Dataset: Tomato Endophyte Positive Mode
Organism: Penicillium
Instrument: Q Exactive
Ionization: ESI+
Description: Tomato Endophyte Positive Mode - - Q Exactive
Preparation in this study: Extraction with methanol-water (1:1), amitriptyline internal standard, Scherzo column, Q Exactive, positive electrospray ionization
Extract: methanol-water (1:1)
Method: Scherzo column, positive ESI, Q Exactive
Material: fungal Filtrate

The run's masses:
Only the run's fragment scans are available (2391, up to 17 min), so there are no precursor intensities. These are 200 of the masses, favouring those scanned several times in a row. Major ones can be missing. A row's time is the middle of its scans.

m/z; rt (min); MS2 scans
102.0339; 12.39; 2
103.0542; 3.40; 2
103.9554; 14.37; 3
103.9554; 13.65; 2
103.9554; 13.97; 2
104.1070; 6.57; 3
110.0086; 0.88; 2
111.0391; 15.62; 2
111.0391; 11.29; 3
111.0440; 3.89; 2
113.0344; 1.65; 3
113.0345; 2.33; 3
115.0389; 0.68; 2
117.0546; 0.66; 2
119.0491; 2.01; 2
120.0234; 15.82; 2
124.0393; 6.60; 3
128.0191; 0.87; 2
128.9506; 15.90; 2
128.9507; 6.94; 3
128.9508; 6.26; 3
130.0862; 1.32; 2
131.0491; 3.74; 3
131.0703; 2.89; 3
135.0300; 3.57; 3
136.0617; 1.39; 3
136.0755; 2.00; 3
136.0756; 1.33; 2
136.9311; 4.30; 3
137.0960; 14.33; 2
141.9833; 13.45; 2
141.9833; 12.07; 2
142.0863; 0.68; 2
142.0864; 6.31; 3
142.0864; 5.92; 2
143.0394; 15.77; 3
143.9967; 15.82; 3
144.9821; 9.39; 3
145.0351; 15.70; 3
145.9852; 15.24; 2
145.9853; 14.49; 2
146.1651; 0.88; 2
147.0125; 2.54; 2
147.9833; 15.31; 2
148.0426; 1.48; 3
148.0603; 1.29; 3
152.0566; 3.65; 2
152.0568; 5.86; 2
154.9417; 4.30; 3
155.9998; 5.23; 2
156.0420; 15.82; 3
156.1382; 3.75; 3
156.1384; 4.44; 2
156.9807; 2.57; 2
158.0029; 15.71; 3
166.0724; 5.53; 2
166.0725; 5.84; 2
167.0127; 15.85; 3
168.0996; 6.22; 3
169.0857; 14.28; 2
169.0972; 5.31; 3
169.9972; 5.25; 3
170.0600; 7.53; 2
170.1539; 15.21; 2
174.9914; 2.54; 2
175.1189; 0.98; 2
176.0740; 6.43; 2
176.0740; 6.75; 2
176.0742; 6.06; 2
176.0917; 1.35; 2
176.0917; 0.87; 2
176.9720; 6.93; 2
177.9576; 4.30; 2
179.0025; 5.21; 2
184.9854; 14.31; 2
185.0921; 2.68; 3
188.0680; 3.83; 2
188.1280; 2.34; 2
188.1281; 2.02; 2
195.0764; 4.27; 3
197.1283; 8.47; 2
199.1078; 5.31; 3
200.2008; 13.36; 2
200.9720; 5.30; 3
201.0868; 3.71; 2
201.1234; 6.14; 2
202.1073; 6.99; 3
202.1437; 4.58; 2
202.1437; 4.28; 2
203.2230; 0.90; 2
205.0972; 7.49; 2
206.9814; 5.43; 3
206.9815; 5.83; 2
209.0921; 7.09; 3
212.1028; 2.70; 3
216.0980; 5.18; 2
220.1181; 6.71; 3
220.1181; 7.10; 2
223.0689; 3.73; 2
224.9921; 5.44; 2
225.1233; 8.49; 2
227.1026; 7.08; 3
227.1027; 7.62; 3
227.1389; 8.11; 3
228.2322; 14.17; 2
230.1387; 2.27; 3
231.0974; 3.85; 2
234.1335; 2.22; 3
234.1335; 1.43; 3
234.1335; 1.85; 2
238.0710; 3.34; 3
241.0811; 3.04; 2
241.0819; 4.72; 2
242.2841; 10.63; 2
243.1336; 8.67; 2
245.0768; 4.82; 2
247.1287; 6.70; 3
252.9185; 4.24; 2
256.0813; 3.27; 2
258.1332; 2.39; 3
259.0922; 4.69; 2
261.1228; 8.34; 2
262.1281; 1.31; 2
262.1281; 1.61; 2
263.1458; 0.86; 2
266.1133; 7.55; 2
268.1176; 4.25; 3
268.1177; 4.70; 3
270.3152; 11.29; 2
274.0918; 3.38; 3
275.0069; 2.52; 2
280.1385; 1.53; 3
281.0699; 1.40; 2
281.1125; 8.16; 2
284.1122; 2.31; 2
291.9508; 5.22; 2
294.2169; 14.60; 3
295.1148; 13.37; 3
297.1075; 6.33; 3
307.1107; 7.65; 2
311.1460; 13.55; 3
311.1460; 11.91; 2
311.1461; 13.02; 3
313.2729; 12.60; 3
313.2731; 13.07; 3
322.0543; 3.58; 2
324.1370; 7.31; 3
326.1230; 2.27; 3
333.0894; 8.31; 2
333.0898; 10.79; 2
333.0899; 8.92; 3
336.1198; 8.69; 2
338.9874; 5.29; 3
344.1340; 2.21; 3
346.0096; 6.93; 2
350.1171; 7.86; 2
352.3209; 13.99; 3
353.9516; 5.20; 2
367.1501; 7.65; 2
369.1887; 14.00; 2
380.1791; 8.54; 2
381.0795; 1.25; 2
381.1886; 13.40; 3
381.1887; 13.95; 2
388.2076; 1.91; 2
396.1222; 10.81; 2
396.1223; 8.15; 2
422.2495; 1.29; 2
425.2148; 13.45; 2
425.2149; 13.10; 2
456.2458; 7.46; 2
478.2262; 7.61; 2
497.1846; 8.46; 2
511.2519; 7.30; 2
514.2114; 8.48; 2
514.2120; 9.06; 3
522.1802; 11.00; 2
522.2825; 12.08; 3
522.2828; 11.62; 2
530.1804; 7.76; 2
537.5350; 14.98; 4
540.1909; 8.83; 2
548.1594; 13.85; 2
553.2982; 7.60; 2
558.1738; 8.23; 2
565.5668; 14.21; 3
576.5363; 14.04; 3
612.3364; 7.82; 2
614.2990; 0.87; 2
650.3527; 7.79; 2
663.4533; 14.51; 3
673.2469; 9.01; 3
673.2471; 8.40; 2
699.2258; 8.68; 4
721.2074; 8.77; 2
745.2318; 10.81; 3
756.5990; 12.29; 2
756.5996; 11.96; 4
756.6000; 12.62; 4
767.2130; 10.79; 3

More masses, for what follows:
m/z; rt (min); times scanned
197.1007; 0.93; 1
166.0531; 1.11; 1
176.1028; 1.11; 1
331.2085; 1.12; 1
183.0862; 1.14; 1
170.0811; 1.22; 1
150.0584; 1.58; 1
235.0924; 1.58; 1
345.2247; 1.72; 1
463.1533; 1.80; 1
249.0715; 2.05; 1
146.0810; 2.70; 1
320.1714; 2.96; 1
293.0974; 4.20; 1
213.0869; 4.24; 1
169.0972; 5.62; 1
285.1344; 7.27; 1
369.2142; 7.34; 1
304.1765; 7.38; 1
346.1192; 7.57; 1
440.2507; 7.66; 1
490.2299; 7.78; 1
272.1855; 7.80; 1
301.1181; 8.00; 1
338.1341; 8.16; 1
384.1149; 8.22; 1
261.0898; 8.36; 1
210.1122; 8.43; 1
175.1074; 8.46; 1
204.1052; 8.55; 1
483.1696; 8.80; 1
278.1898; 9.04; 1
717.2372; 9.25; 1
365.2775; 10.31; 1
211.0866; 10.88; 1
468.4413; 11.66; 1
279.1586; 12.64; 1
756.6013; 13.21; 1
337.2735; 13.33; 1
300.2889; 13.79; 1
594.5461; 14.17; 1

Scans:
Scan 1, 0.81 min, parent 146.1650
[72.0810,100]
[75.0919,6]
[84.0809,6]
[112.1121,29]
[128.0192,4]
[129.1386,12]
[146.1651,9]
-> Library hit: spermidine; C7H19N3; [M+H]+; NCCCCNCCCN. Isomers are not excluded.
Peak formulas, by exact mass:
- 72.0810 C4H10N+ (C3H10N2 lost)
- 75.0919 C3H11N2+ (C4H9N lost)
- 129.1386 C7H17N2+ (NH3 lost)
- 146.1651 C7H20N3+ precursor

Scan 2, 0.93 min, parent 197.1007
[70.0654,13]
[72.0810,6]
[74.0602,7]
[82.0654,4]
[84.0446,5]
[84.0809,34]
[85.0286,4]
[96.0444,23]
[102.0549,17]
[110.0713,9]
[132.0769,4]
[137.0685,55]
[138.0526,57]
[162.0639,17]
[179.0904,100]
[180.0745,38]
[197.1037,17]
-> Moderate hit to Arginine, N=C(N)NCCCC(N)C(=O)O; C6H14N4O2 as [M+Na]+. The formula is firmer than the structure.
Peak formulas, by exact mass:
- 110.0713 C5H8N3+
- 137.0685 C5H10N2NaO+ (CH4N2O lost)
- 138.0526 C5H9NNaO2+ (CH5N3 lost)
- 179.0904 C6H12N4NaO+ (H2O lost)
- 180.0745 C6H11N3NaO2+ (NH3 lost)

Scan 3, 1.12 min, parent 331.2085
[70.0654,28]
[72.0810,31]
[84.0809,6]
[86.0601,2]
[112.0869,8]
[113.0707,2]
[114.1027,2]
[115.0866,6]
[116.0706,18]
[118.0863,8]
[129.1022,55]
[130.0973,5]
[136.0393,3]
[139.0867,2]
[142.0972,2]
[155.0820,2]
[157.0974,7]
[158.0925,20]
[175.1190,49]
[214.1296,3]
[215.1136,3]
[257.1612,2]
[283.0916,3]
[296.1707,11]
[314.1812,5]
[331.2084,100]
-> Tentatively glycylvalylarginine, CC(C)C(NC(=O)CN)C(=O)NC(CCCN=C(N)N)C(=O)O or a related isomer (C13H26N6O4, [M+H]+). (p = 0.51).
Peak formulas, by exact mass:
- 70.0654 C4H8N+
- 72.0810 C4H10N+
- 84.0809 C5H10N+
- 86.0601 C4H8NO+
- 112.0869 C5H10N3+
- 115.0866 C5H11N2O+
- 116.0706 C5H10NO2+
- 118.0863 C5H12NO2+
- 129.1022 C6H13N2O+
- 130.0973 C5H12N3O+
- 136.0393 C7H6NO2+
- 157.0974 C7H13N2O2+ (C6H14N4O2 lost)
- 158.0925 C6H12N3O2+ (C7H15N3O2 lost)
- 175.1190 C6H15N4O2+ (C7H12N2O2 lost)
- 214.1296 C8H16N5O2+ (C5H11NO2 lost)
- 215.1136 C8H15N4O3+ (C5H12N2O lost)
- 296.1707 C13H22N5O3+ (H2O + NH3 lost)
- 314.1812 C13H24N5O4+ (NH3 lost)
- 331.2084 C13H27N6O4+ precursor

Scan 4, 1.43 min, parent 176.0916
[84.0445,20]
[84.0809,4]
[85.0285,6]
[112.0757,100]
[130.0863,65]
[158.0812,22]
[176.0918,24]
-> C7H13NO4, [M+H]+, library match (level 2). SMILES OC(=O)C(CCC(=O)O)NCC.
Peak formulas, by exact mass:
- 84.0445 C4H6NO+ (C3H8O3 lost)
- 84.0809 C5H10N+ (C2H4O4 lost)
- 85.0285 C4H5O2+ (C3H9NO2 lost)
- 112.0757 C6H10NO+ (CH2O2 + H2O lost)
- 130.0863 C6H12NO2+ (CH2O2 lost)
- 158.0812 C7H12NO3+ (H2O lost)
- 176.0918 C7H14NO4+ precursor

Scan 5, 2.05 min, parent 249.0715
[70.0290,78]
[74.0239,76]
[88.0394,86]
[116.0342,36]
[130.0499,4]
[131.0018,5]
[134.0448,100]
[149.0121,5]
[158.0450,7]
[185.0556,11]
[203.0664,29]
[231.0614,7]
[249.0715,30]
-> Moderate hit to Aspartyl-Aspartate, NC(CC(=O)O)C(=O)NC(CC(=O)O)C(=O)O; C8H12N2O7 as [M+H]+. The formula is firmer than the structure.
Peak formulas, by exact mass:
- 70.0290 C3H4NO+ (C5H9NO6 lost)
- 74.0239 C2H4NO2+ (C6H9NO5 lost)
- 88.0394 C3H6NO2+ (C5H7NO5 lost)
- 116.0342 C4H6NO3+ (C4H7NO4 lost)
- 130.0499 C5H8NO3+ (C3H5NO4 lost)
- 134.0448 C4H8NO4+ (C4H5NO3 lost)
- 158.0450 C6H8NO4+ (C2H5NO3 lost)
- 185.0556 C7H9N2O4+ (CH2O2 + H2O lost)
- 203.0664 C7H11N2O5+ (CH2O2 lost)
- 231.0614 C8H11N2O6+ (H2O lost)
- 249.0715 C8H13N2O7+ precursor

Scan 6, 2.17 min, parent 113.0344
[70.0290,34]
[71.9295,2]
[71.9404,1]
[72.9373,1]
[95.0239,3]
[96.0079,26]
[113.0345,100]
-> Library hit: Uracil; C4H4N2O2; [M+H]+; O=c1cc[nH]c(=O)[nH]1.
Peak formulas, by exact mass:
- 70.0290 C3H4NO+ (HNCO lost)
- 95.0239 C4H3N2O+ (H2O lost)
- 96.0079 C4H2NO2+ (NH3 lost)
- 113.0345 C4H5N2O2+ precursor

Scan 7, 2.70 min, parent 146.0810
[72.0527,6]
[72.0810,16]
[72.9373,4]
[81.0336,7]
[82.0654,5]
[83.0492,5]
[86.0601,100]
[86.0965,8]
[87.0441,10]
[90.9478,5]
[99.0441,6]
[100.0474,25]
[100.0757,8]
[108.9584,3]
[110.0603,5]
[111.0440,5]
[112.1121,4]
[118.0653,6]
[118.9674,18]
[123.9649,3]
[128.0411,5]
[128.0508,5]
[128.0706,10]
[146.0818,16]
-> [M+H]+ of C6H11NO3; best candidate, uncertain: 4-acetamidobutanoate, CC(=O)NCCCC(=O)O. (p = 0.56).
Structure candidates for C6H11NO3 [M+H]+, most likely first:
- 4-acetamidobutanoate, CC(=O)NCCCC(=O)O, p=56%
- something else, p=44%
Peak formulas, by exact mass:
- 72.0810 C4H10N+ (C2H2O3 lost)
- 81.0336 C5H5O+
- 82.0654 C5H8N+ (CH2O2 + H2O lost)
- 83.0492 C5H7O+ (CH5NO2 lost)
- 86.0601 C4H8NO+ (C2H4O2 lost)
- 87.0441 C4H7O2+ (C2H5NO lost)
- 99.0441 C5H7O2+ (CH5NO lost)
- 100.0757 C5H10NO+ (CH2O2 lost)
- 110.0603 C6H8NO+ (2 H2O lost)
- 111.0440 C6H7O2+ (H2O + NH3 lost)
- 128.0706 C6H10NO2+ (H2O lost)
- 146.0818 C6H12NO3+ precursor

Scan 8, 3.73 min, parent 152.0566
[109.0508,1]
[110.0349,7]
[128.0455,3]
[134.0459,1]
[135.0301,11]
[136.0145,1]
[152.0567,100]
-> Neutral formula C5H5N5O ([M+H]+); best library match guanine, SMILES Nc1nc(=O)c2[nH]cnc2[nH]1.
Peak formulas, by exact mass:
- 109.0508 C4H5N4+ (HNCO lost)
- 110.0349 C4H4N3O+ (CH2N2 lost)
- 134.0459 C5H4N5+ (H2O lost)
- 135.0301 C5H3N4O+ (NH3 lost)
- 152.0567 C5H6N5O+ precursor

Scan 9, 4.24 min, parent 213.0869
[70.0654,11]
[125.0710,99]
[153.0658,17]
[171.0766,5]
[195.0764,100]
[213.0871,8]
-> Tentatively O=C(O)CC1NC(=O)C2CCCN2C1=O or a related isomer (C9H12N2O4, [M+H]+). (p = 0.57).
Peak formulas, by exact mass:
- 70.0654 C4H8N+ (C5H5NO4 lost)
- 125.0710 C6H9N2O+ (C3H4O3 lost)
- 153.0658 C7H9N2O2+ (C2H4O2 lost)
- 171.0766 C7H11N2O3+ (C2H2O lost)
- 195.0764 C9H11N2O3+ (H2O lost)
- 213.0871 C9H13N2O4+ precursor

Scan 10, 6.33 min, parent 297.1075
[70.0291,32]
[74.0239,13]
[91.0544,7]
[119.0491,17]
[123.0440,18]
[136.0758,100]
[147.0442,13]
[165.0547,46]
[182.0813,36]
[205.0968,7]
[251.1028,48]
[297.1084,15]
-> [M+H]+ of C13H16N2O6; best candidate, uncertain: NC(CC(=O)NC(Cc1ccc(O)cc1)C(=O)O)C(=O)O. (p = 0.62).
Structure candidates for C13H16N2O6 [M+H]+, most likely first:
- NC(CC(=O)NC(Cc1ccc(O)cc1)C(=O)O)C(=O)O, p=62%
- Aspartyltyrosine, NC(CC(=O)O)C(=O)NC(Cc1ccc(O)cc1)C(=O)O, p=9%
- something else, p=29%
Peak formulas, by exact mass:
- 70.0291 C3H4NO+
- 74.0239 C2H4NO2+
- 91.0544 C7H7+
- 119.0491 C8H7O+ (C5H10N2O5 lost)
- 123.0440 C7H7O2+ (C6H10N2O4 lost)
- 136.0758 C8H10NO+ (C5H7NO5 lost)
- 147.0442 C9H7O2+ (C4H10N2O4 lost)
- 165.0547 C9H9O3+ (C4H8N2O3 lost)
- 182.0813 C9H12NO3+ (C4H5NO3 lost)
- 205.0968 C11H13N2O2+ (C2H4O4 lost)
- 251.1028 C12H15N2O4+ (CH2O2 lost)
- 297.1084 C13H17N2O6+ precursor

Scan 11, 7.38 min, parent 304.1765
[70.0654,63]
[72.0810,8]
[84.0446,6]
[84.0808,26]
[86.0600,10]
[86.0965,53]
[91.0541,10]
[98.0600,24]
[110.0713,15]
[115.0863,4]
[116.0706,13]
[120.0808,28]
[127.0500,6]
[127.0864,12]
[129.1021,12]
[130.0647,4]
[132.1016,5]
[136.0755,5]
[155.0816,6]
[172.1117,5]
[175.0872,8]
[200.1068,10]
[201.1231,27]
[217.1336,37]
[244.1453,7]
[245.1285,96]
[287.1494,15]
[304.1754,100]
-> Tentatively N=C(N)NCCCC1NC(=O)C(Cc2ccccc2)NC1=O or a related isomer (C15H21N5O2, [M+H]+). (p = 0.52).
Peak formulas, by exact mass:
- 70.0654 C4H8N+
- 72.0810 C4H10N+
- 84.0446 C4H6NO+
- 84.0808 C5H10N+
- 86.0600 C4H8NO+
- 86.0965 C5H12N+
- 91.0541 C7H7+
- 98.0600 C5H8NO+
- 110.0713 C5H8N3+ (C10H14N2O2 lost)
- 115.0863 C5H11N2O+ (C10H11N3O lost)
- 116.0706 C5H10NO2+ (C10H12N4 lost)
- 120.0808 C8H10N+ (C7H12N4O2 lost)
- 127.0500 C5H7N2O2+ (C10H15N3 lost)
- 127.0864 C6H11N2O+ (C9H11N3O lost)
- 129.1021 C6H13N2O+ (C9H9N3O lost)
- 130.0647 C9H8N+ (C6H14N4O2 lost)
- 132.1016 C6H14NO2+ (C9H8N4 lost)
- 136.0755 C8H10NO+ (C7H12N4O lost)
- 155.0816 C7H11N2O2+ (C8H11N3 lost)
- 172.1117 C12H14N+ (C3H8N4O2 lost)
- 175.0872 C10H11N2O+ (C5H11N3O lost)
- 200.1068 C13H14NO+ (C2H8N4O lost)
- 217.1336 C13H17N2O+ (C2H5N3O lost)
- 244.1453 C14H18N3O+ (CH4N2O lost)
- 245.1285 C14H17N2O2+ (CH5N3 lost)
- 287.1494 C15H19N4O2+ (NH3 lost)
- 304.1754 C15H22N5O2+ precursor

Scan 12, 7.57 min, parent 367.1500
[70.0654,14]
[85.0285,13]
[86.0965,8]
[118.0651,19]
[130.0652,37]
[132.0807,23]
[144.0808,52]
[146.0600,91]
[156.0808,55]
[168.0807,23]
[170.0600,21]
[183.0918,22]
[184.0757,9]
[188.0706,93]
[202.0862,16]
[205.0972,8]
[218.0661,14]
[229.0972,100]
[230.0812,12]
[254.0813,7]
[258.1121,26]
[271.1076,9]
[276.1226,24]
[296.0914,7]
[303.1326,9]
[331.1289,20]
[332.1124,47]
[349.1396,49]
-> C17H22N2O7, [M+H]+: 1-beta-D-Glucopyranosyl-L-tryptophan or an isomer (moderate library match). NC(Cc1cn(C2OC(CO)C(O)C(O)C2O)c2ccccc12)C(=O)O.
Peak formulas, by exact mass:
- 85.0285 C4H5O2+
- 118.0651 C8H8N+
- 130.0652 C9H8N+
- 132.0807 C9H10N+
- 144.0808 C10H10N+
- 146.0600 C9H8NO+
- 156.0808 C11H10N+
- 168.0807 C12H10N+ (C5H13NO7 lost)
- 170.0600 C11H8NO+ (C6H15NO6 lost)
- 183.0918 C12H11N2+ (C5H12O7 lost)
- 184.0757 C12H10NO+ (C5H13NO6 lost)
- 188.0706 C11H10NO2+ (C6H13NO5 lost)
- 202.0862 C12H12NO2+ (C5H11NO5 lost)
- 218.0661 C8H12NO6+ (C9H11NO lost)
- 229.0972 C13H13N2O2+ (C4H10O5 lost)
- 230.0812 C13H12NO3+ (C4H11NO4 lost)
- 258.1121 C15H16NO3+ (C2H7NO4 lost)
- 276.1226 C15H18NO4+ (C2H5NO3 lost)
- 332.1124 C17H18NO6+ (H2O + NH3 lost)

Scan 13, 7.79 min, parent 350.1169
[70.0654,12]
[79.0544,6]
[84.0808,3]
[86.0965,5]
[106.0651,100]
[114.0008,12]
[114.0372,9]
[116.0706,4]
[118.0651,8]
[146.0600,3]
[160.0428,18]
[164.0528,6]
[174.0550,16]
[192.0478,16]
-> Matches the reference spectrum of Ampicillin. Formula C16H19N3O4S, ion [M+H]+, structure CC1(C)SC2C(N=C(O)C(N)c3ccccc3)C(=O)N2C1C(=O)O.
Peak formulas, by exact mass:
- 70.0654 C4H8N+
- 79.0544 C6H7+
- 106.0651 C7H8N+
- 114.0008 C4H4NOS+
- 114.0372 C5H8NS+
- 118.0651 C8H8N+
- 146.0600 C9H8NO+
- 160.0428 C6H10NO2S+ (C10H10N2O2 lost)
- 164.0528 C9H10NS+ (C7H10N2O4 lost)
- 174.0550 C10H8NO2+ (C6H12N2O2S lost)
- 192.0478 C10H10NOS+ (C6H10N2O3 lost)

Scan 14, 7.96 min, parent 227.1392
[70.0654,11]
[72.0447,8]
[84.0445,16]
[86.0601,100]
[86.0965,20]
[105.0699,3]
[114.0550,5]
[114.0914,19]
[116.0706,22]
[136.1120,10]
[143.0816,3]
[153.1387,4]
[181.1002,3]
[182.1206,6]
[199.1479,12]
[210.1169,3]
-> Level 3: C11H18N2O3 | [M+H]+ | cyclo(L-Leu-L-4-Hyp) or isomer | C1(=O)NC(CC(C)C)C(=O)N2CC(O)CC12.
Peak formulas, by exact mass:
- 70.0654 C4H8N+ (C7H11NO3 lost)
- 72.0447 C3H6NO+ (C8H13NO2 lost)
- 86.0601 C4H8NO+ (C7H11NO2 lost)
- 86.0965 C5H12N+ (C6H7NO3 lost)
- 114.0550 C5H8NO2+ (C6H11NO lost)
- 114.0914 C6H12NO+ (C5H7NO2 lost)
- 136.1120 C9H14N+ (C2H5NO3 lost)
- 143.0816 C6H11N2O2+ (C5H8O lost)
- 153.1387 C9H17N2+ (C2H2O3 lost)

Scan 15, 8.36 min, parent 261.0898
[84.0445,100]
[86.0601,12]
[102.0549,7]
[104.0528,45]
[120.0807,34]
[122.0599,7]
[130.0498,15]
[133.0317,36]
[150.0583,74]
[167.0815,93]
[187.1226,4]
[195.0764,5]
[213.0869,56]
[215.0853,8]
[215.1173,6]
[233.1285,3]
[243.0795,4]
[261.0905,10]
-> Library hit: PyroGlu-Met; C10H16N2O4S; [M+H]+; CSCCC(NC(=O)C1CCC(=O)N1)C(=O)O. No standard was run, so an isomer is possible.
Peak formulas, by exact mass:
- 84.0445 C4H6NO+ (C6H11NO3S lost)
- 102.0549 C4H8NO2+ (C6H9NO2S lost)
- 104.0528 C4H10NS+ (C6H7NO4 lost)
- 120.0807 C8H10N+ (C2H7NO4S lost)
- 122.0599 C7H8NO+ (C3H9NO3S lost)
- 130.0498 C5H8NO3+ (C5H9NOS lost)
- 133.0317 C5H9O2S+ (C5H8N2O2 lost)
- 150.0583 C5H12NO2S+ (C5H5NO2 lost)
- 167.0815 C8H11N2O2+ (C2H6O2S lost)
- 195.0764 C9H11N2O3+
- 213.0869 C9H13N2O4+ (CH4S lost)
- 215.0853 C9H15N2O2S+ (CH2O2 lost)
- 243.0795 C10H15N2O3S+ (H2O lost)
- 261.0905 C10H17N2O4S+ precursor

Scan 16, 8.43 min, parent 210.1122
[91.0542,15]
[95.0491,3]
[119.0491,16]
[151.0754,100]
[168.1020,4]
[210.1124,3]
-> Level 2: C11H15NO3 | [M+H]+ | COc1cc(CCNC(C)=O)ccc1O.
Peak formulas, by exact mass:
- 91.0542 C7H7+ benzyl/tropylium
- 95.0491 C6H7O+ (C5H9NO2 lost)
- 119.0491 C8H7O+ (C3H9NO2 lost)
- 151.0754 C9H11O2+ (C2H5NO lost)
- 168.1020 C9H14NO2+ (C2H2O lost)
- 210.1124 C11H16NO3+ precursor

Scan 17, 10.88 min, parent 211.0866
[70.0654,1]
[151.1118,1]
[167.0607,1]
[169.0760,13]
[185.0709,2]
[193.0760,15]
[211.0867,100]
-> Likely 1-acetyl beta carboline, CC(=O)c1nccc2c1[nH]c1ccccc12 (C13H10N2O, [M+H]+). (p = 0.74).
Structure candidates for C13H10N2O [M+H]+, most likely first:
- 1-acetyl beta carboline, CC(=O)c1nccc2c1[nH]c1ccccc12, p=74%
- 1-(9H-pyrido[3,4-b]indol-4-yl)ethanone, CC(=O)c1cncc2[nH]c3ccccc3c12, p=5%
- something else, p=21%
Peak formulas, by exact mass:
- 167.0607 C11H7N2+ (C2H4O lost)
- 169.0760 C11H9N2+ (C2H2O lost)
- 185.0709 C11H9N2O+ (C2H2 lost)
- 193.0760 C13H9N2+ (H2O lost)
- 211.0867 C13H11N2O+ precursor

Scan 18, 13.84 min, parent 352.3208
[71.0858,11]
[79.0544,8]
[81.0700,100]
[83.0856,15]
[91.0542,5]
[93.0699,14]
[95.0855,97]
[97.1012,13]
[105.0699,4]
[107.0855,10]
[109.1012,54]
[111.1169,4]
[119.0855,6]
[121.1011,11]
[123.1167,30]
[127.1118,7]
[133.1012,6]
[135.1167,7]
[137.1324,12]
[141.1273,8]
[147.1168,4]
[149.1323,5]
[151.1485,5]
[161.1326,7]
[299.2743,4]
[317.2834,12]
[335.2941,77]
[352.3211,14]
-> A weak lead: FA 22:3, C22H38O2, [M+NH4]+. (p = 0.55).
Peak formulas, by exact mass:
- 71.0858 C5H11+
- 79.0544 C6H7+
- 81.0700 C6H9+
- 83.0856 C6H11+
- 91.0542 C7H7+
- 93.0699 C7H9+
- 95.0855 C7H11+
- 97.1012 C7H13+
- 107.0855 C8H11+
- 109.1012 C8H13+
- 119.0855 C9H11+
- 121.1011 C9H13+
- 123.1167 C9H15+
- 127.1118 C8H15O+
- 133.1012 C10H13+
- 135.1167 C10H15+
- 137.1324 C10H17+
- 141.1273 C9H17O+
- 147.1168 C11H15+
- 149.1323 C11H17+
- 151.1485 C11H19+
- 161.1326 C12H17+
- 299.2743 C22H35+ (2 H2O + NH3 lost)
- 317.2834 C22H37O+ (H2O + NH3 lost)
- 335.2941 C22H39O2+ (NH3 lost)
- 352.3211 C22H42NO2+ precursor

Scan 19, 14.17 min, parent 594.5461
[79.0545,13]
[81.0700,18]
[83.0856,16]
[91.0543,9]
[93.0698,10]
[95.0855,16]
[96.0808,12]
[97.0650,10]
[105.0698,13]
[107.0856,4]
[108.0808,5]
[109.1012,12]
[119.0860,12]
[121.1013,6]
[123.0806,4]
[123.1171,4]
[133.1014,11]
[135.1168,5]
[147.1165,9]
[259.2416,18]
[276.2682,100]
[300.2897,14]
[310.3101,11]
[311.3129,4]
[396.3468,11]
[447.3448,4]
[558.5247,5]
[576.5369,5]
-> Likely the lipid Cer 37:2;O3 (C37H71NO4, [M+H]+). (p = 0.83).
Peak formulas, by exact mass:
- 79.0545 C6H7+
- 81.0700 C6H9+
- 83.0856 C6H11+
- 91.0543 C7H7+
- 93.0698 C7H9+
- 95.0855 C7H11+
- 96.0808 C6H10N+
- 97.0650 C6H9O+
- 105.0698 C8H9+
- 108.0808 C7H10N+
- 109.1012 C8H13+
- 119.0860 C9H11+
- 121.1013 C9H13+
- 123.0806 C8H11O+
- 133.1014 C10H13+
- 135.1168 C10H15+
- 147.1165 C11H15+
- 259.2416 C19H31+
- 276.2682 C19H34N+
- 300.2897 C18H38NO2+
- 310.3101 C20H40NO+
- 396.3468 C24H46NO3+ (C13H26O lost)
- 558.5247 C37H68NO2+ (2 H2O lost)
- 576.5369 C37H70NO3+ (H2O lost)

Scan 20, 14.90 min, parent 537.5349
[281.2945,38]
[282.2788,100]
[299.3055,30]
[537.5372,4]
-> [M+H]+ of C34H68N2O2; probably N-[2-(hexadecanoylamino)ethyl]hexadecanamide, CCCCCCCCCCCCCCCC(=O)NCCNC(=O)CCCCCCCCCCCCCCC or a near isomer. (p = 0.73).
Peak formulas, by exact mass:
- 281.2945 C18H37N2+
- 282.2788 C18H36NO+
- 299.3055 C18H39N2O+
- 537.5372 C34H69N2O2+ precursor

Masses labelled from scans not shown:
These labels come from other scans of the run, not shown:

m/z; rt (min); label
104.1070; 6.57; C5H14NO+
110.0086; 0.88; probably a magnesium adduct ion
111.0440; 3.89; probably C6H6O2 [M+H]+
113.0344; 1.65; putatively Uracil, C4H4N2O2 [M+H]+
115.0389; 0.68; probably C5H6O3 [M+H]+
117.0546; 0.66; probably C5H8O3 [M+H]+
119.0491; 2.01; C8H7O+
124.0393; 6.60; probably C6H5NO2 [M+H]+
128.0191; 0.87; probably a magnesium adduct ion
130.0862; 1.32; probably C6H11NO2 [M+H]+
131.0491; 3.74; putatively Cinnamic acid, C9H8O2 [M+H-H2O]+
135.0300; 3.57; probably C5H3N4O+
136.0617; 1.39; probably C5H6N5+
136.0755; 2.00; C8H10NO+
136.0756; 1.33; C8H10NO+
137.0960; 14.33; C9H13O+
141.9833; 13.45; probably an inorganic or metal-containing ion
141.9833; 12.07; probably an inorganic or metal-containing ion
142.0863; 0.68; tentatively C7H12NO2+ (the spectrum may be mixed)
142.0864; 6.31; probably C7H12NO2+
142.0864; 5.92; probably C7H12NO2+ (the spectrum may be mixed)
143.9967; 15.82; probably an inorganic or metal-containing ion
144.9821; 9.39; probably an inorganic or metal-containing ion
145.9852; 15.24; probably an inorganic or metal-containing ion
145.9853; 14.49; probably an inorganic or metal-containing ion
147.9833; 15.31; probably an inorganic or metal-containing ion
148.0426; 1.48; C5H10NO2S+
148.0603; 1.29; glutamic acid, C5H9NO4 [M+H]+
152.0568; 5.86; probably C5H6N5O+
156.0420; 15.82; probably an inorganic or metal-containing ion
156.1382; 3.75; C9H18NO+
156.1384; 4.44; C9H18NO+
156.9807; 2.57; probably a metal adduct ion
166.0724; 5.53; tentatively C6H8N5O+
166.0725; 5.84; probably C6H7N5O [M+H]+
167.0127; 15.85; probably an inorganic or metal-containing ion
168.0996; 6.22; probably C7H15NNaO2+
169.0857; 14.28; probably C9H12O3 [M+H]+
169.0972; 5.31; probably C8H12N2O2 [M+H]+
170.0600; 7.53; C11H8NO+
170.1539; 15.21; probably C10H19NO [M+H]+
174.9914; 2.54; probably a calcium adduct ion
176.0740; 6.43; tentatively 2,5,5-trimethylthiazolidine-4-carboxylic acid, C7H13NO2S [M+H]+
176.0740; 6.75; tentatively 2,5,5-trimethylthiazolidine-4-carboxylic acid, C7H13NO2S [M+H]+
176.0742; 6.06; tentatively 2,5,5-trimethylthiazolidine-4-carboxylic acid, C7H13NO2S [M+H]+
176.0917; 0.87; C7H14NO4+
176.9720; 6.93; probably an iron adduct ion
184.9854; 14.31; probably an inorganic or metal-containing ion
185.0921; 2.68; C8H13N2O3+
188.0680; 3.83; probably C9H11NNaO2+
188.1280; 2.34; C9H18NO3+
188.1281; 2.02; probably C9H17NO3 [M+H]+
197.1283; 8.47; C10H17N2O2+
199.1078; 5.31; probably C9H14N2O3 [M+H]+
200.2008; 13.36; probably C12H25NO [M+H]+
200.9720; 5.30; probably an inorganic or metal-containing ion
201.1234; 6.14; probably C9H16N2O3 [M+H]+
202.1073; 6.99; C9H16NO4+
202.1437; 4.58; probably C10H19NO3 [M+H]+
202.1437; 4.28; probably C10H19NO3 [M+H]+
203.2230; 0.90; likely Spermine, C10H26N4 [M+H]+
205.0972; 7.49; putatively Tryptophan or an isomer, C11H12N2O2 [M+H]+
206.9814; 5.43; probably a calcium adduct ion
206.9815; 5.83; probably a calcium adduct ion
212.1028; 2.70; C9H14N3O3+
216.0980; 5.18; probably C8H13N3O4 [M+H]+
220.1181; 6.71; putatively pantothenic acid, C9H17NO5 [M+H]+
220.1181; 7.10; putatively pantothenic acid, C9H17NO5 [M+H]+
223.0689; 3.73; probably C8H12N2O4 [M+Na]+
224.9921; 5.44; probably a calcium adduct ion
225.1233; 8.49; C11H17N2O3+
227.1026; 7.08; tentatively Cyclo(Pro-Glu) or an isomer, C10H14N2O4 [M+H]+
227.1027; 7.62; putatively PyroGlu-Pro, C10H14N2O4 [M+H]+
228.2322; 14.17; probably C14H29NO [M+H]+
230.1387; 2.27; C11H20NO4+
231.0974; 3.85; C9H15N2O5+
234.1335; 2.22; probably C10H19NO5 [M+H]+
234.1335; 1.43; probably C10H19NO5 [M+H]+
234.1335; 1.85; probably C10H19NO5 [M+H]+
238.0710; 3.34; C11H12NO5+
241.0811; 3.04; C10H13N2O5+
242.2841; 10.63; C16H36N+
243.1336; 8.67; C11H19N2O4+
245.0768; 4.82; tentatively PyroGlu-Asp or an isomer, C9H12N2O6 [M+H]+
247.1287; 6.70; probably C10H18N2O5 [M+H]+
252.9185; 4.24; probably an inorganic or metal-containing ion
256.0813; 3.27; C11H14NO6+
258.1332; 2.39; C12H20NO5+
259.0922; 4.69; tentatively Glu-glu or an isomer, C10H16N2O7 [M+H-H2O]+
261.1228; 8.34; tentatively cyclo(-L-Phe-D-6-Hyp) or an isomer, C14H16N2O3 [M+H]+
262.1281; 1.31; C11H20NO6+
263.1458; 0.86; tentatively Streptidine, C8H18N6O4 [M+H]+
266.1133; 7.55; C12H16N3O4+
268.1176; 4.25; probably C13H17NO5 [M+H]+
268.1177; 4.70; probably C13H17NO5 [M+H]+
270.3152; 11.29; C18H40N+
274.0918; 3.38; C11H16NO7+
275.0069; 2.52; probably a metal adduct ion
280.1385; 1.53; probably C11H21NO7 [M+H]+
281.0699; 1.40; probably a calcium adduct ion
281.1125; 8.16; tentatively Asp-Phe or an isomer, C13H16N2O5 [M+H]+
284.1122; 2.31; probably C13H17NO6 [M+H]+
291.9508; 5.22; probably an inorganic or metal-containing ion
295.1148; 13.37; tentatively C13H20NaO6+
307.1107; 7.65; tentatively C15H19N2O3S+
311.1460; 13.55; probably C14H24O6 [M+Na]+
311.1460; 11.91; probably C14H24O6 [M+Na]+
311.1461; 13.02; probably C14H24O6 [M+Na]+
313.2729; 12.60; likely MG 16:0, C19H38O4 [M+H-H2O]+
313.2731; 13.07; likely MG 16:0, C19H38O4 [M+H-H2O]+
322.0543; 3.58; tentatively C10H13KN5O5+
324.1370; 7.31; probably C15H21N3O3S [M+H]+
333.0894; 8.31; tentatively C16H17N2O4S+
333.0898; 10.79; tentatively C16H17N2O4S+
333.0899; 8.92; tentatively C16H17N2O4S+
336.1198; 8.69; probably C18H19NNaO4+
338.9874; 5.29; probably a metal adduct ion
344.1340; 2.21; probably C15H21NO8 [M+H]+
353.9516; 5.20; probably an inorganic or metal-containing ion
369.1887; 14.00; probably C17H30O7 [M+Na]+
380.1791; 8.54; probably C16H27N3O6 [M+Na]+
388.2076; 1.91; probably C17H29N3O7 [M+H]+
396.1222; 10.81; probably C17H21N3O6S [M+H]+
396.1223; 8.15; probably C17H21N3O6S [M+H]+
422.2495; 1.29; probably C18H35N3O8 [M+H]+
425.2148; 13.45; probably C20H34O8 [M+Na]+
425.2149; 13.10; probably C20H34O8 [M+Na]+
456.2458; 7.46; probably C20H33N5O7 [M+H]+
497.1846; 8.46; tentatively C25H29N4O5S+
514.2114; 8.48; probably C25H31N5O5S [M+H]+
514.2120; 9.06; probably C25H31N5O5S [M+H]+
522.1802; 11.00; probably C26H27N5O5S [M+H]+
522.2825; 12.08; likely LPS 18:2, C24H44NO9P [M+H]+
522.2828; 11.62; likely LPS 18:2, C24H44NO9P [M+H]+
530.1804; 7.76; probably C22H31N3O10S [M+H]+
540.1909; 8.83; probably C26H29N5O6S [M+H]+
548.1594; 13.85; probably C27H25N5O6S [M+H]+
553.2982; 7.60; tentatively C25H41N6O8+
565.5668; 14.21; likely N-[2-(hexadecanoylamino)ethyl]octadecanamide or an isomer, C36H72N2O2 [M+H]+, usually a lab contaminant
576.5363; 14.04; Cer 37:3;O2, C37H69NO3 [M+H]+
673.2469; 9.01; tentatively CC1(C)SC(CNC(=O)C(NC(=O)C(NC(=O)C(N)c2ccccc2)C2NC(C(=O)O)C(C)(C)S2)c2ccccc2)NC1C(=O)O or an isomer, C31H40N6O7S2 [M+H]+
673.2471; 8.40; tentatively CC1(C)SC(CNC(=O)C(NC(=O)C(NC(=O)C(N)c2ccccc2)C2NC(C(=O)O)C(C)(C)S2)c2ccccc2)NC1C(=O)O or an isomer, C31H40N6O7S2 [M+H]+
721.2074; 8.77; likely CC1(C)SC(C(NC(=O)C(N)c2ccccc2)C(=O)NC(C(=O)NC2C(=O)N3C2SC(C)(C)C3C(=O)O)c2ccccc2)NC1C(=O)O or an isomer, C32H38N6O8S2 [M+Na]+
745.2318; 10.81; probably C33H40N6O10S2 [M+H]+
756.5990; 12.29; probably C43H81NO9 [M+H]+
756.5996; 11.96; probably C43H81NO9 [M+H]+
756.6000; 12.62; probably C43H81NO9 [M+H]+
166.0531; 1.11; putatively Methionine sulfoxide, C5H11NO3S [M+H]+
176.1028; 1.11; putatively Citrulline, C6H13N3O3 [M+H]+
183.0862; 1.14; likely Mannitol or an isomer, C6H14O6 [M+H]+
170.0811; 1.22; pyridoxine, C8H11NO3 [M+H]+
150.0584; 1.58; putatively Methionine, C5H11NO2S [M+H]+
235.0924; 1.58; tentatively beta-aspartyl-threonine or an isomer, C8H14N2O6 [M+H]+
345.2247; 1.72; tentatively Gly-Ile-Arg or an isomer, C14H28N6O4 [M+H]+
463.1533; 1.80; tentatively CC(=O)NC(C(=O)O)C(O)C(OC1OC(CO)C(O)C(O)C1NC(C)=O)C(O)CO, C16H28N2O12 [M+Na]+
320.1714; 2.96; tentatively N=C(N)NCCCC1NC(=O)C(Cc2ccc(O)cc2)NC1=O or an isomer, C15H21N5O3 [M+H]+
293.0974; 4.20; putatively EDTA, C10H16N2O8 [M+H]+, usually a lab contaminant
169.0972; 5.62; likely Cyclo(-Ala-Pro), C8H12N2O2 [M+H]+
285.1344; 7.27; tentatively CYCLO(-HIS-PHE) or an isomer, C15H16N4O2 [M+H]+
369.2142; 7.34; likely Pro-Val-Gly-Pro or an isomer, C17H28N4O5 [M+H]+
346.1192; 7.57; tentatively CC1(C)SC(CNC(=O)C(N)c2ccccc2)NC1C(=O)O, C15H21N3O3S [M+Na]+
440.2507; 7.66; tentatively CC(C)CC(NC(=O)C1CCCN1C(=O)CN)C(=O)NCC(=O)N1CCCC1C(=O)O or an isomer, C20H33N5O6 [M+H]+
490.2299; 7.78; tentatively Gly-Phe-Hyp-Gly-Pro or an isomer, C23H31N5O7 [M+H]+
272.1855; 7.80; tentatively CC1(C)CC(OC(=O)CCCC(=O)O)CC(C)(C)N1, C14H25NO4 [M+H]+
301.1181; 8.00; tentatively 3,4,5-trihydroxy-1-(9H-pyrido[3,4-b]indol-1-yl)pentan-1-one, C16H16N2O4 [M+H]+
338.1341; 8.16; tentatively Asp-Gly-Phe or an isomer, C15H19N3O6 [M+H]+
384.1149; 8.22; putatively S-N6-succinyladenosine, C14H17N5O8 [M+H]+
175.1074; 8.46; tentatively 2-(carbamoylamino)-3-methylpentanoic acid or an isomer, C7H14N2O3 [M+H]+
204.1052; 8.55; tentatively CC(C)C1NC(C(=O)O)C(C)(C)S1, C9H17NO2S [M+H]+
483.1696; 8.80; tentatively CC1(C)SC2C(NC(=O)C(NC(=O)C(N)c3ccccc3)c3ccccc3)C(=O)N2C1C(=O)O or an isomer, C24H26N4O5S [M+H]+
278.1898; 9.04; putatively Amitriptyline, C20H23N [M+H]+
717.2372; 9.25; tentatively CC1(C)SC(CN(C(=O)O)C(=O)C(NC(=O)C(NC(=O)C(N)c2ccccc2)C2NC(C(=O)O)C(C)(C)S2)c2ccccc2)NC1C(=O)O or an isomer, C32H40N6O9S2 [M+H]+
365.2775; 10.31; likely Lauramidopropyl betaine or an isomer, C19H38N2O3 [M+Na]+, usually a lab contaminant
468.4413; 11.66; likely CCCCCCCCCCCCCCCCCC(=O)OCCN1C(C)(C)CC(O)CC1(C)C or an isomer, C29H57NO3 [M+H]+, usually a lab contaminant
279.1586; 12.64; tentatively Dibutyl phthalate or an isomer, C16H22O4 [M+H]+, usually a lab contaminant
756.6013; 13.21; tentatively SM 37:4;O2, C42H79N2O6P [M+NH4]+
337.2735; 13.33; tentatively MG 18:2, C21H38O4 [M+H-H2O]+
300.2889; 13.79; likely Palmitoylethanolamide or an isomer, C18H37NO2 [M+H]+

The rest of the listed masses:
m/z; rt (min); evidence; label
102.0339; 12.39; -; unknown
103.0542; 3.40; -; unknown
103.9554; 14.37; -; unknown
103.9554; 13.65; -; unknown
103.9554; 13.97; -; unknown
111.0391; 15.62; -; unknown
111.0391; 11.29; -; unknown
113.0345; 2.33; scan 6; putatively Uracil, C4H4N2O2 [M+H]+
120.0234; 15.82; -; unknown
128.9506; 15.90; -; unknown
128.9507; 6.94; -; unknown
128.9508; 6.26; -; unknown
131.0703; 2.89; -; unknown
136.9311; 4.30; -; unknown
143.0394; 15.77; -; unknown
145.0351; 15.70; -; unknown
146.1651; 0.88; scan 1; putatively spermidine, C7H19N3 [M+H]+
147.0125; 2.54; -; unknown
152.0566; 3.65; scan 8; putatively guanine, C5H5N5O [M+H]+
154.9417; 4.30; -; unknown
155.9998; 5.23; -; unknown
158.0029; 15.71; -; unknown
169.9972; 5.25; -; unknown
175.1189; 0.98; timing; probably [M+H]+ of the molecule that gives 197.1007 (tentatively Arginine or an isomer)
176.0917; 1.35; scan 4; putatively CCNC(CCC(=O)O)C(=O)O, C7H13NO4 [M+H]+
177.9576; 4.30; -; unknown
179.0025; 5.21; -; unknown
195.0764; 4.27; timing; probably [M+H-H2O]+ of the molecule that gives 213.0869 (tentatively O=C(O)CC1NC(=O)C2CCCN2C1=O or an isomer)
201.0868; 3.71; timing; probably [M+H]+ of the molecule that gives 223.0689 (C8H12N2O4)
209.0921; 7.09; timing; probably [M+H-H2O]+ of the molecule that gives 227.1026 (tentatively Cyclo(Pro-Glu) or an isomer)
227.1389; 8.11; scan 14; tentatively cyclo(L-Leu-L-4-Hyp) or an isomer, C11H18N2O3 [M+H]+
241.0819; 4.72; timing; probably [M+H-2H2O]+ of the molecule that gives 259.0922 (tentatively Glu-glu or an isomer)
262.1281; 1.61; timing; probably [M+H-H2O]+ of the molecule that gives 280.1385 (C11H21NO7)
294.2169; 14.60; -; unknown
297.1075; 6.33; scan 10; tentatively NC(CC(=O)NC(Cc1ccc(O)cc1)C(=O)O)C(=O)O, C13H16N2O6 [M+H]+
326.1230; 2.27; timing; probably [M+H-H2O]+ of the molecule that gives 344.1340 (C15H21NO8)
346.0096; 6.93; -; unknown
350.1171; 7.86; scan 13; putatively Ampicillin, C16H19N3O4S [M+H]+
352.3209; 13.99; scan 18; tentatively FA 22:3, C22H38O2 [M+NH4]+
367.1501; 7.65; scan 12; tentatively 1-beta-D-Glucopyranosyl-L-tryptophan or an isomer, C17H22N2O7 [M+H]+
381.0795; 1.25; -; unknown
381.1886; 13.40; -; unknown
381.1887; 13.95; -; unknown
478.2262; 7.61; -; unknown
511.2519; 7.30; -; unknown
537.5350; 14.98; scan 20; likely N-[2-(hexadecanoylamino)ethyl]hexadecanamide or an isomer, C34H68N2O2 [M+H]+, usually a lab contaminant
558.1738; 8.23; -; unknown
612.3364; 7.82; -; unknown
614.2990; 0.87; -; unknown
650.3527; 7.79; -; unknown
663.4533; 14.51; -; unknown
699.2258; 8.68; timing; probably [M+H]+ of the molecule that gives 721.2074 (C32H38N6O8S2)
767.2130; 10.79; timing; probably [M+Na]+ of the molecule that gives 745.2318 (C33H40N6O10S2)
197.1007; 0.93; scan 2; tentatively Arginine or an isomer, C6H14N4O2 [M+Na]+
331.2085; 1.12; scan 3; tentatively glycylvalylarginine or an isomer, C13H26N6O4 [M+H]+
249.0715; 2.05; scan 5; tentatively Aspartyl-Aspartate or an isomer, C8H12N2O7 [M+H]+
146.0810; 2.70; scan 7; tentatively 4-acetamidobutanoate, C6H11NO3 [M+H]+
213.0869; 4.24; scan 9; tentatively O=C(O)CC1NC(=O)C2CCCN2C1=O or an isomer, C9H12N2O4 [M+H]+
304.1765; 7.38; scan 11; tentatively N=C(N)NCCCC1NC(=O)C(Cc2ccccc2)NC1=O or an isomer, C15H21N5O2 [M+H]+
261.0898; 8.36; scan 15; putatively PyroGlu-Met, C10H16N2O4S [M+H]+
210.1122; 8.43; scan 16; putatively COc1cc(CCNC(C)=O)ccc1O, C11H15NO3 [M+H]+
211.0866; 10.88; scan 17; likely 1-acetyl beta carboline, C13H10N2O [M+H]+
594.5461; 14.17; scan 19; likely Cer 37:2;O3, C37H71NO4 [M+H]+

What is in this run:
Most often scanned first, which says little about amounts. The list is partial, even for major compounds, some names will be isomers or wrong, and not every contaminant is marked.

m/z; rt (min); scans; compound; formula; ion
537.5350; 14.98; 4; likely N-[2-(hexadecanoylamino)ethyl]hexadecanamide or an isomer, usually a lab contaminant; C34H68N2O2; [M+H]+
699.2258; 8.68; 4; likely CC1(C)SC(C(NC(=O)C(N)c2ccccc2)C(=O)NC(C(=O)NC2C(=O)N3C2SC(C)(C)C3C(=O)O)c2ccccc2)NC1C(=O)O or an isomer; C32H38N6O8S2; probably [M+H]+
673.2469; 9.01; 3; tentatively CC1(C)SC(CNC(=O)C(NC(=O)C(NC(=O)C(N)c2ccccc2)C2NC(C(=O)O)C(C)(C)S2)c2ccccc2)NC1C(=O)O or an isomer; C31H40N6O7S2; [M+H]+
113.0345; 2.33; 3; putatively Uracil; C4H4N2O2; [M+H]+
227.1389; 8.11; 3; tentatively cyclo(L-Leu-L-4-Hyp) or an isomer; C11H18N2O3; [M+H]+
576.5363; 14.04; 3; Cer 37:3;O2; C37H69NO3; [M+H]+
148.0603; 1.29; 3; glutamic acid; C5H9NO4; [M+H]+
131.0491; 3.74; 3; putatively Cinnamic acid; C9H8O2; [M+H-H2O]+
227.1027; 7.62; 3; putatively PyroGlu-Pro; C10H14N2O4; [M+H]+
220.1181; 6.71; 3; putatively pantothenic acid; C9H17NO5; [M+H]+
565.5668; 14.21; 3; likely N-[2-(hexadecanoylamino)ethyl]octadecanamide or an isomer, usually a lab contaminant; C36H72N2O2; [M+H]+
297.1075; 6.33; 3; tentatively NC(CC(=O)NC(Cc1ccc(O)cc1)C(=O)O)C(=O)O; C13H16N2O6; [M+H]+
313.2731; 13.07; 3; likely MG 16:0; C19H38O4; [M+H-H2O]+
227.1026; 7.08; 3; tentatively Cyclo(Pro-Glu) or an isomer; C10H14N2O4; [M+H]+
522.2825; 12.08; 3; likely LPS 18:2; C24H44NO9P; [M+H]+
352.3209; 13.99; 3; tentatively FA 22:3; C22H38O2; [M+NH4]+
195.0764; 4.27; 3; tentatively O=C(O)CC1NC(=O)C2CCCN2C1=O or an isomer; C9H12N2O4; probably [M+H-H2O]+
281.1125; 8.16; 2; tentatively Asp-Phe or an isomer; C13H16N2O5; [M+H]+
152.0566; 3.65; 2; putatively guanine; C5H5N5O; [M+H]+
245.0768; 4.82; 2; tentatively PyroGlu-Asp or an isomer; C9H12N2O6; [M+H]+
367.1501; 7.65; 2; tentatively 1-beta-D-Glucopyranosyl-L-tryptophan or an isomer; C17H22N2O7; [M+H]+
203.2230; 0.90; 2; likely Spermine; C10H26N4; [M+H]+
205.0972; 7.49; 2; putatively Tryptophan or an isomer; C11H12N2O2; [M+H]+
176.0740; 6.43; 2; tentatively 2,5,5-trimethylthiazolidine-4-carboxylic acid; C7H13NO2S; [M+H]+
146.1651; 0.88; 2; putatively spermidine; C7H19N3; [M+H]+
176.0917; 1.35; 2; putatively CCNC(CCC(=O)O)C(=O)O; C7H13NO4; [M+H]+
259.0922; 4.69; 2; tentatively Glu-glu or an isomer; C10H16N2O7; [M+H-H2O]+
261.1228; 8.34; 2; tentatively cyclo(-L-Phe-D-6-Hyp) or an isomer; C14H16N2O3; [M+H]+
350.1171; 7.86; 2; putatively Ampicillin; C16H19N3O4S; [M+H]+
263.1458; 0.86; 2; tentatively Streptidine; C8H18N6O4; [M+H]+
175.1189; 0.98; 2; tentatively Arginine or an isomer; C6H14N4O2; probably [M+H]+
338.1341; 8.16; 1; tentatively Asp-Gly-Phe or an isomer; C15H19N3O6; [M+H]+
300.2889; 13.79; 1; likely Palmitoylethanolamide or an isomer; C18H37NO2; [M+H]+
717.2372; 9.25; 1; tentatively CC1(C)SC(CN(C(=O)O)C(=O)C(NC(=O)C(NC(=O)C(N)c2ccccc2)C2NC(C(=O)O)C(C)(C)S2)c2ccccc2)NC1C(=O)O or an isomer; C32H40N6O9S2; [M+H]+
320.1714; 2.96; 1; tentatively N=C(N)NCCCC1NC(=O)C(Cc2ccc(O)cc2)NC1=O or an isomer; C15H21N5O3; [M+H]+
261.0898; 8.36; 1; putatively PyroGlu-Met; C10H16N2O4S; [M+H]+
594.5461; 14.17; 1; likely Cer 37:2;O3; C37H71NO4; [M+H]+
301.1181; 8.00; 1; tentatively 3,4,5-trihydroxy-1-(9H-pyrido[3,4-b]indol-1-yl)pentan-1-one; C16H16N2O4; [M+H]+
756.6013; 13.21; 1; tentatively SM 37:4;O2; C42H79N2O6P; [M+NH4]+
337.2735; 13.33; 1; tentatively MG 18:2; C21H38O4; [M+H-H2O]+
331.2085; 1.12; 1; tentatively glycylvalylarginine or an isomer; C13H26N6O4; [M+H]+
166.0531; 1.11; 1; putatively Methionine sulfoxide; C5H11NO3S; [M+H]+
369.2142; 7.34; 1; likely Pro-Val-Gly-Pro or an isomer; C17H28N4O5; [M+H]+
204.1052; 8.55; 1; tentatively CC(C)C1NC(C(=O)O)C(C)(C)S1; C9H17NO2S; [M+H]+
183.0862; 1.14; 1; likely Mannitol or an isomer; C6H14O6; [M+H]+
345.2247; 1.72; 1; tentatively Gly-Ile-Arg or an isomer; C14H28N6O4; [M+H]+
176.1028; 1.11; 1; putatively Citrulline; C6H13N3O3; [M+H]+
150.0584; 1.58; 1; putatively Methionine; C5H11NO2S; [M+H]+
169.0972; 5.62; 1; likely Cyclo(-Ala-Pro); C8H12N2O2; [M+H]+
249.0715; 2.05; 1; tentatively Aspartyl-Aspartate or an isomer; C8H12N2O7; [M+H]+
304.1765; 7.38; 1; tentatively N=C(N)NCCCC1NC(=O)C(Cc2ccccc2)NC1=O or an isomer; C15H21N5O2; [M+H]+
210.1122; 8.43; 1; putatively COc1cc(CCNC(C)=O)ccc1O; C11H15NO3; [M+H]+
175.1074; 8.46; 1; tentatively 2-(carbamoylamino)-3-methylpentanoic acid or an isomer; C7H14N2O3; [M+H]+
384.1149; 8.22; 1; putatively S-N6-succinyladenosine; C14H17N5O8; [M+H]+
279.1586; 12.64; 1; tentatively Dibutyl phthalate or an isomer, usually a lab contaminant; C16H22O4; [M+H]+
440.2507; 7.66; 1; tentatively CC(C)CC(NC(=O)C1CCCN1C(=O)CN)C(=O)NCC(=O)N1CCCC1C(=O)O or an isomer; C20H33N5O6; [M+H]+
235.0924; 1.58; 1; tentatively beta-aspartyl-threonine or an isomer; C8H14N2O6; [M+H]+
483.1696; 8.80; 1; tentatively CC1(C)SC2C(NC(=O)C(NC(=O)C(N)c3ccccc3)c3ccccc3)C(=O)N2C1C(=O)O or an isomer; C24H26N4O5S; [M+H]+
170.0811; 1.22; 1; pyridoxine; C8H11NO3; [M+H]+
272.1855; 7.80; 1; tentatively CC1(C)CC(OC(=O)CCCC(=O)O)CC(C)(C)N1; C14H25NO4; [M+H]+
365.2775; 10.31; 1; likely Lauramidopropyl betaine or an isomer, usually a lab contaminant; C19H38N2O3; [M+Na]+
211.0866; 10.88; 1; likely 1-acetyl beta carboline; C13H10N2O; [M+H]+
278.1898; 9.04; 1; putatively Amitriptyline; C20H23N; [M+H]+
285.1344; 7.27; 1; tentatively CYCLO(-HIS-PHE) or an isomer; C15H16N4O2; [M+H]+
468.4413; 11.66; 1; likely CCCCCCCCCCCCCCCCCC(=O)OCCN1C(C)(C)CC(O)CC1(C)C or an isomer, usually a lab contaminant; C29H57NO3; [M+H]+
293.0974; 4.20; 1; putatively EDTA, usually a lab contaminant; C10H16N2O8; [M+H]+
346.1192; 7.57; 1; tentatively CC1(C)SC(CNC(=O)C(N)c2ccccc2)NC1C(=O)O; C15H21N3O3S; [M+Na]+
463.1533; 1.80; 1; tentatively CC(=O)NC(C(=O)O)C(O)C(OC1OC(CO)C(O)C(O)C1NC(C)=O)C(O)CO; C16H28N2O12; [M+Na]+
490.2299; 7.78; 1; tentatively Gly-Phe-Hyp-Gly-Pro or an isomer; C23H31N5O7; [M+H]+
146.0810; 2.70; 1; tentatively 4-acetamidobutanoate; C6H11NO3; [M+H]+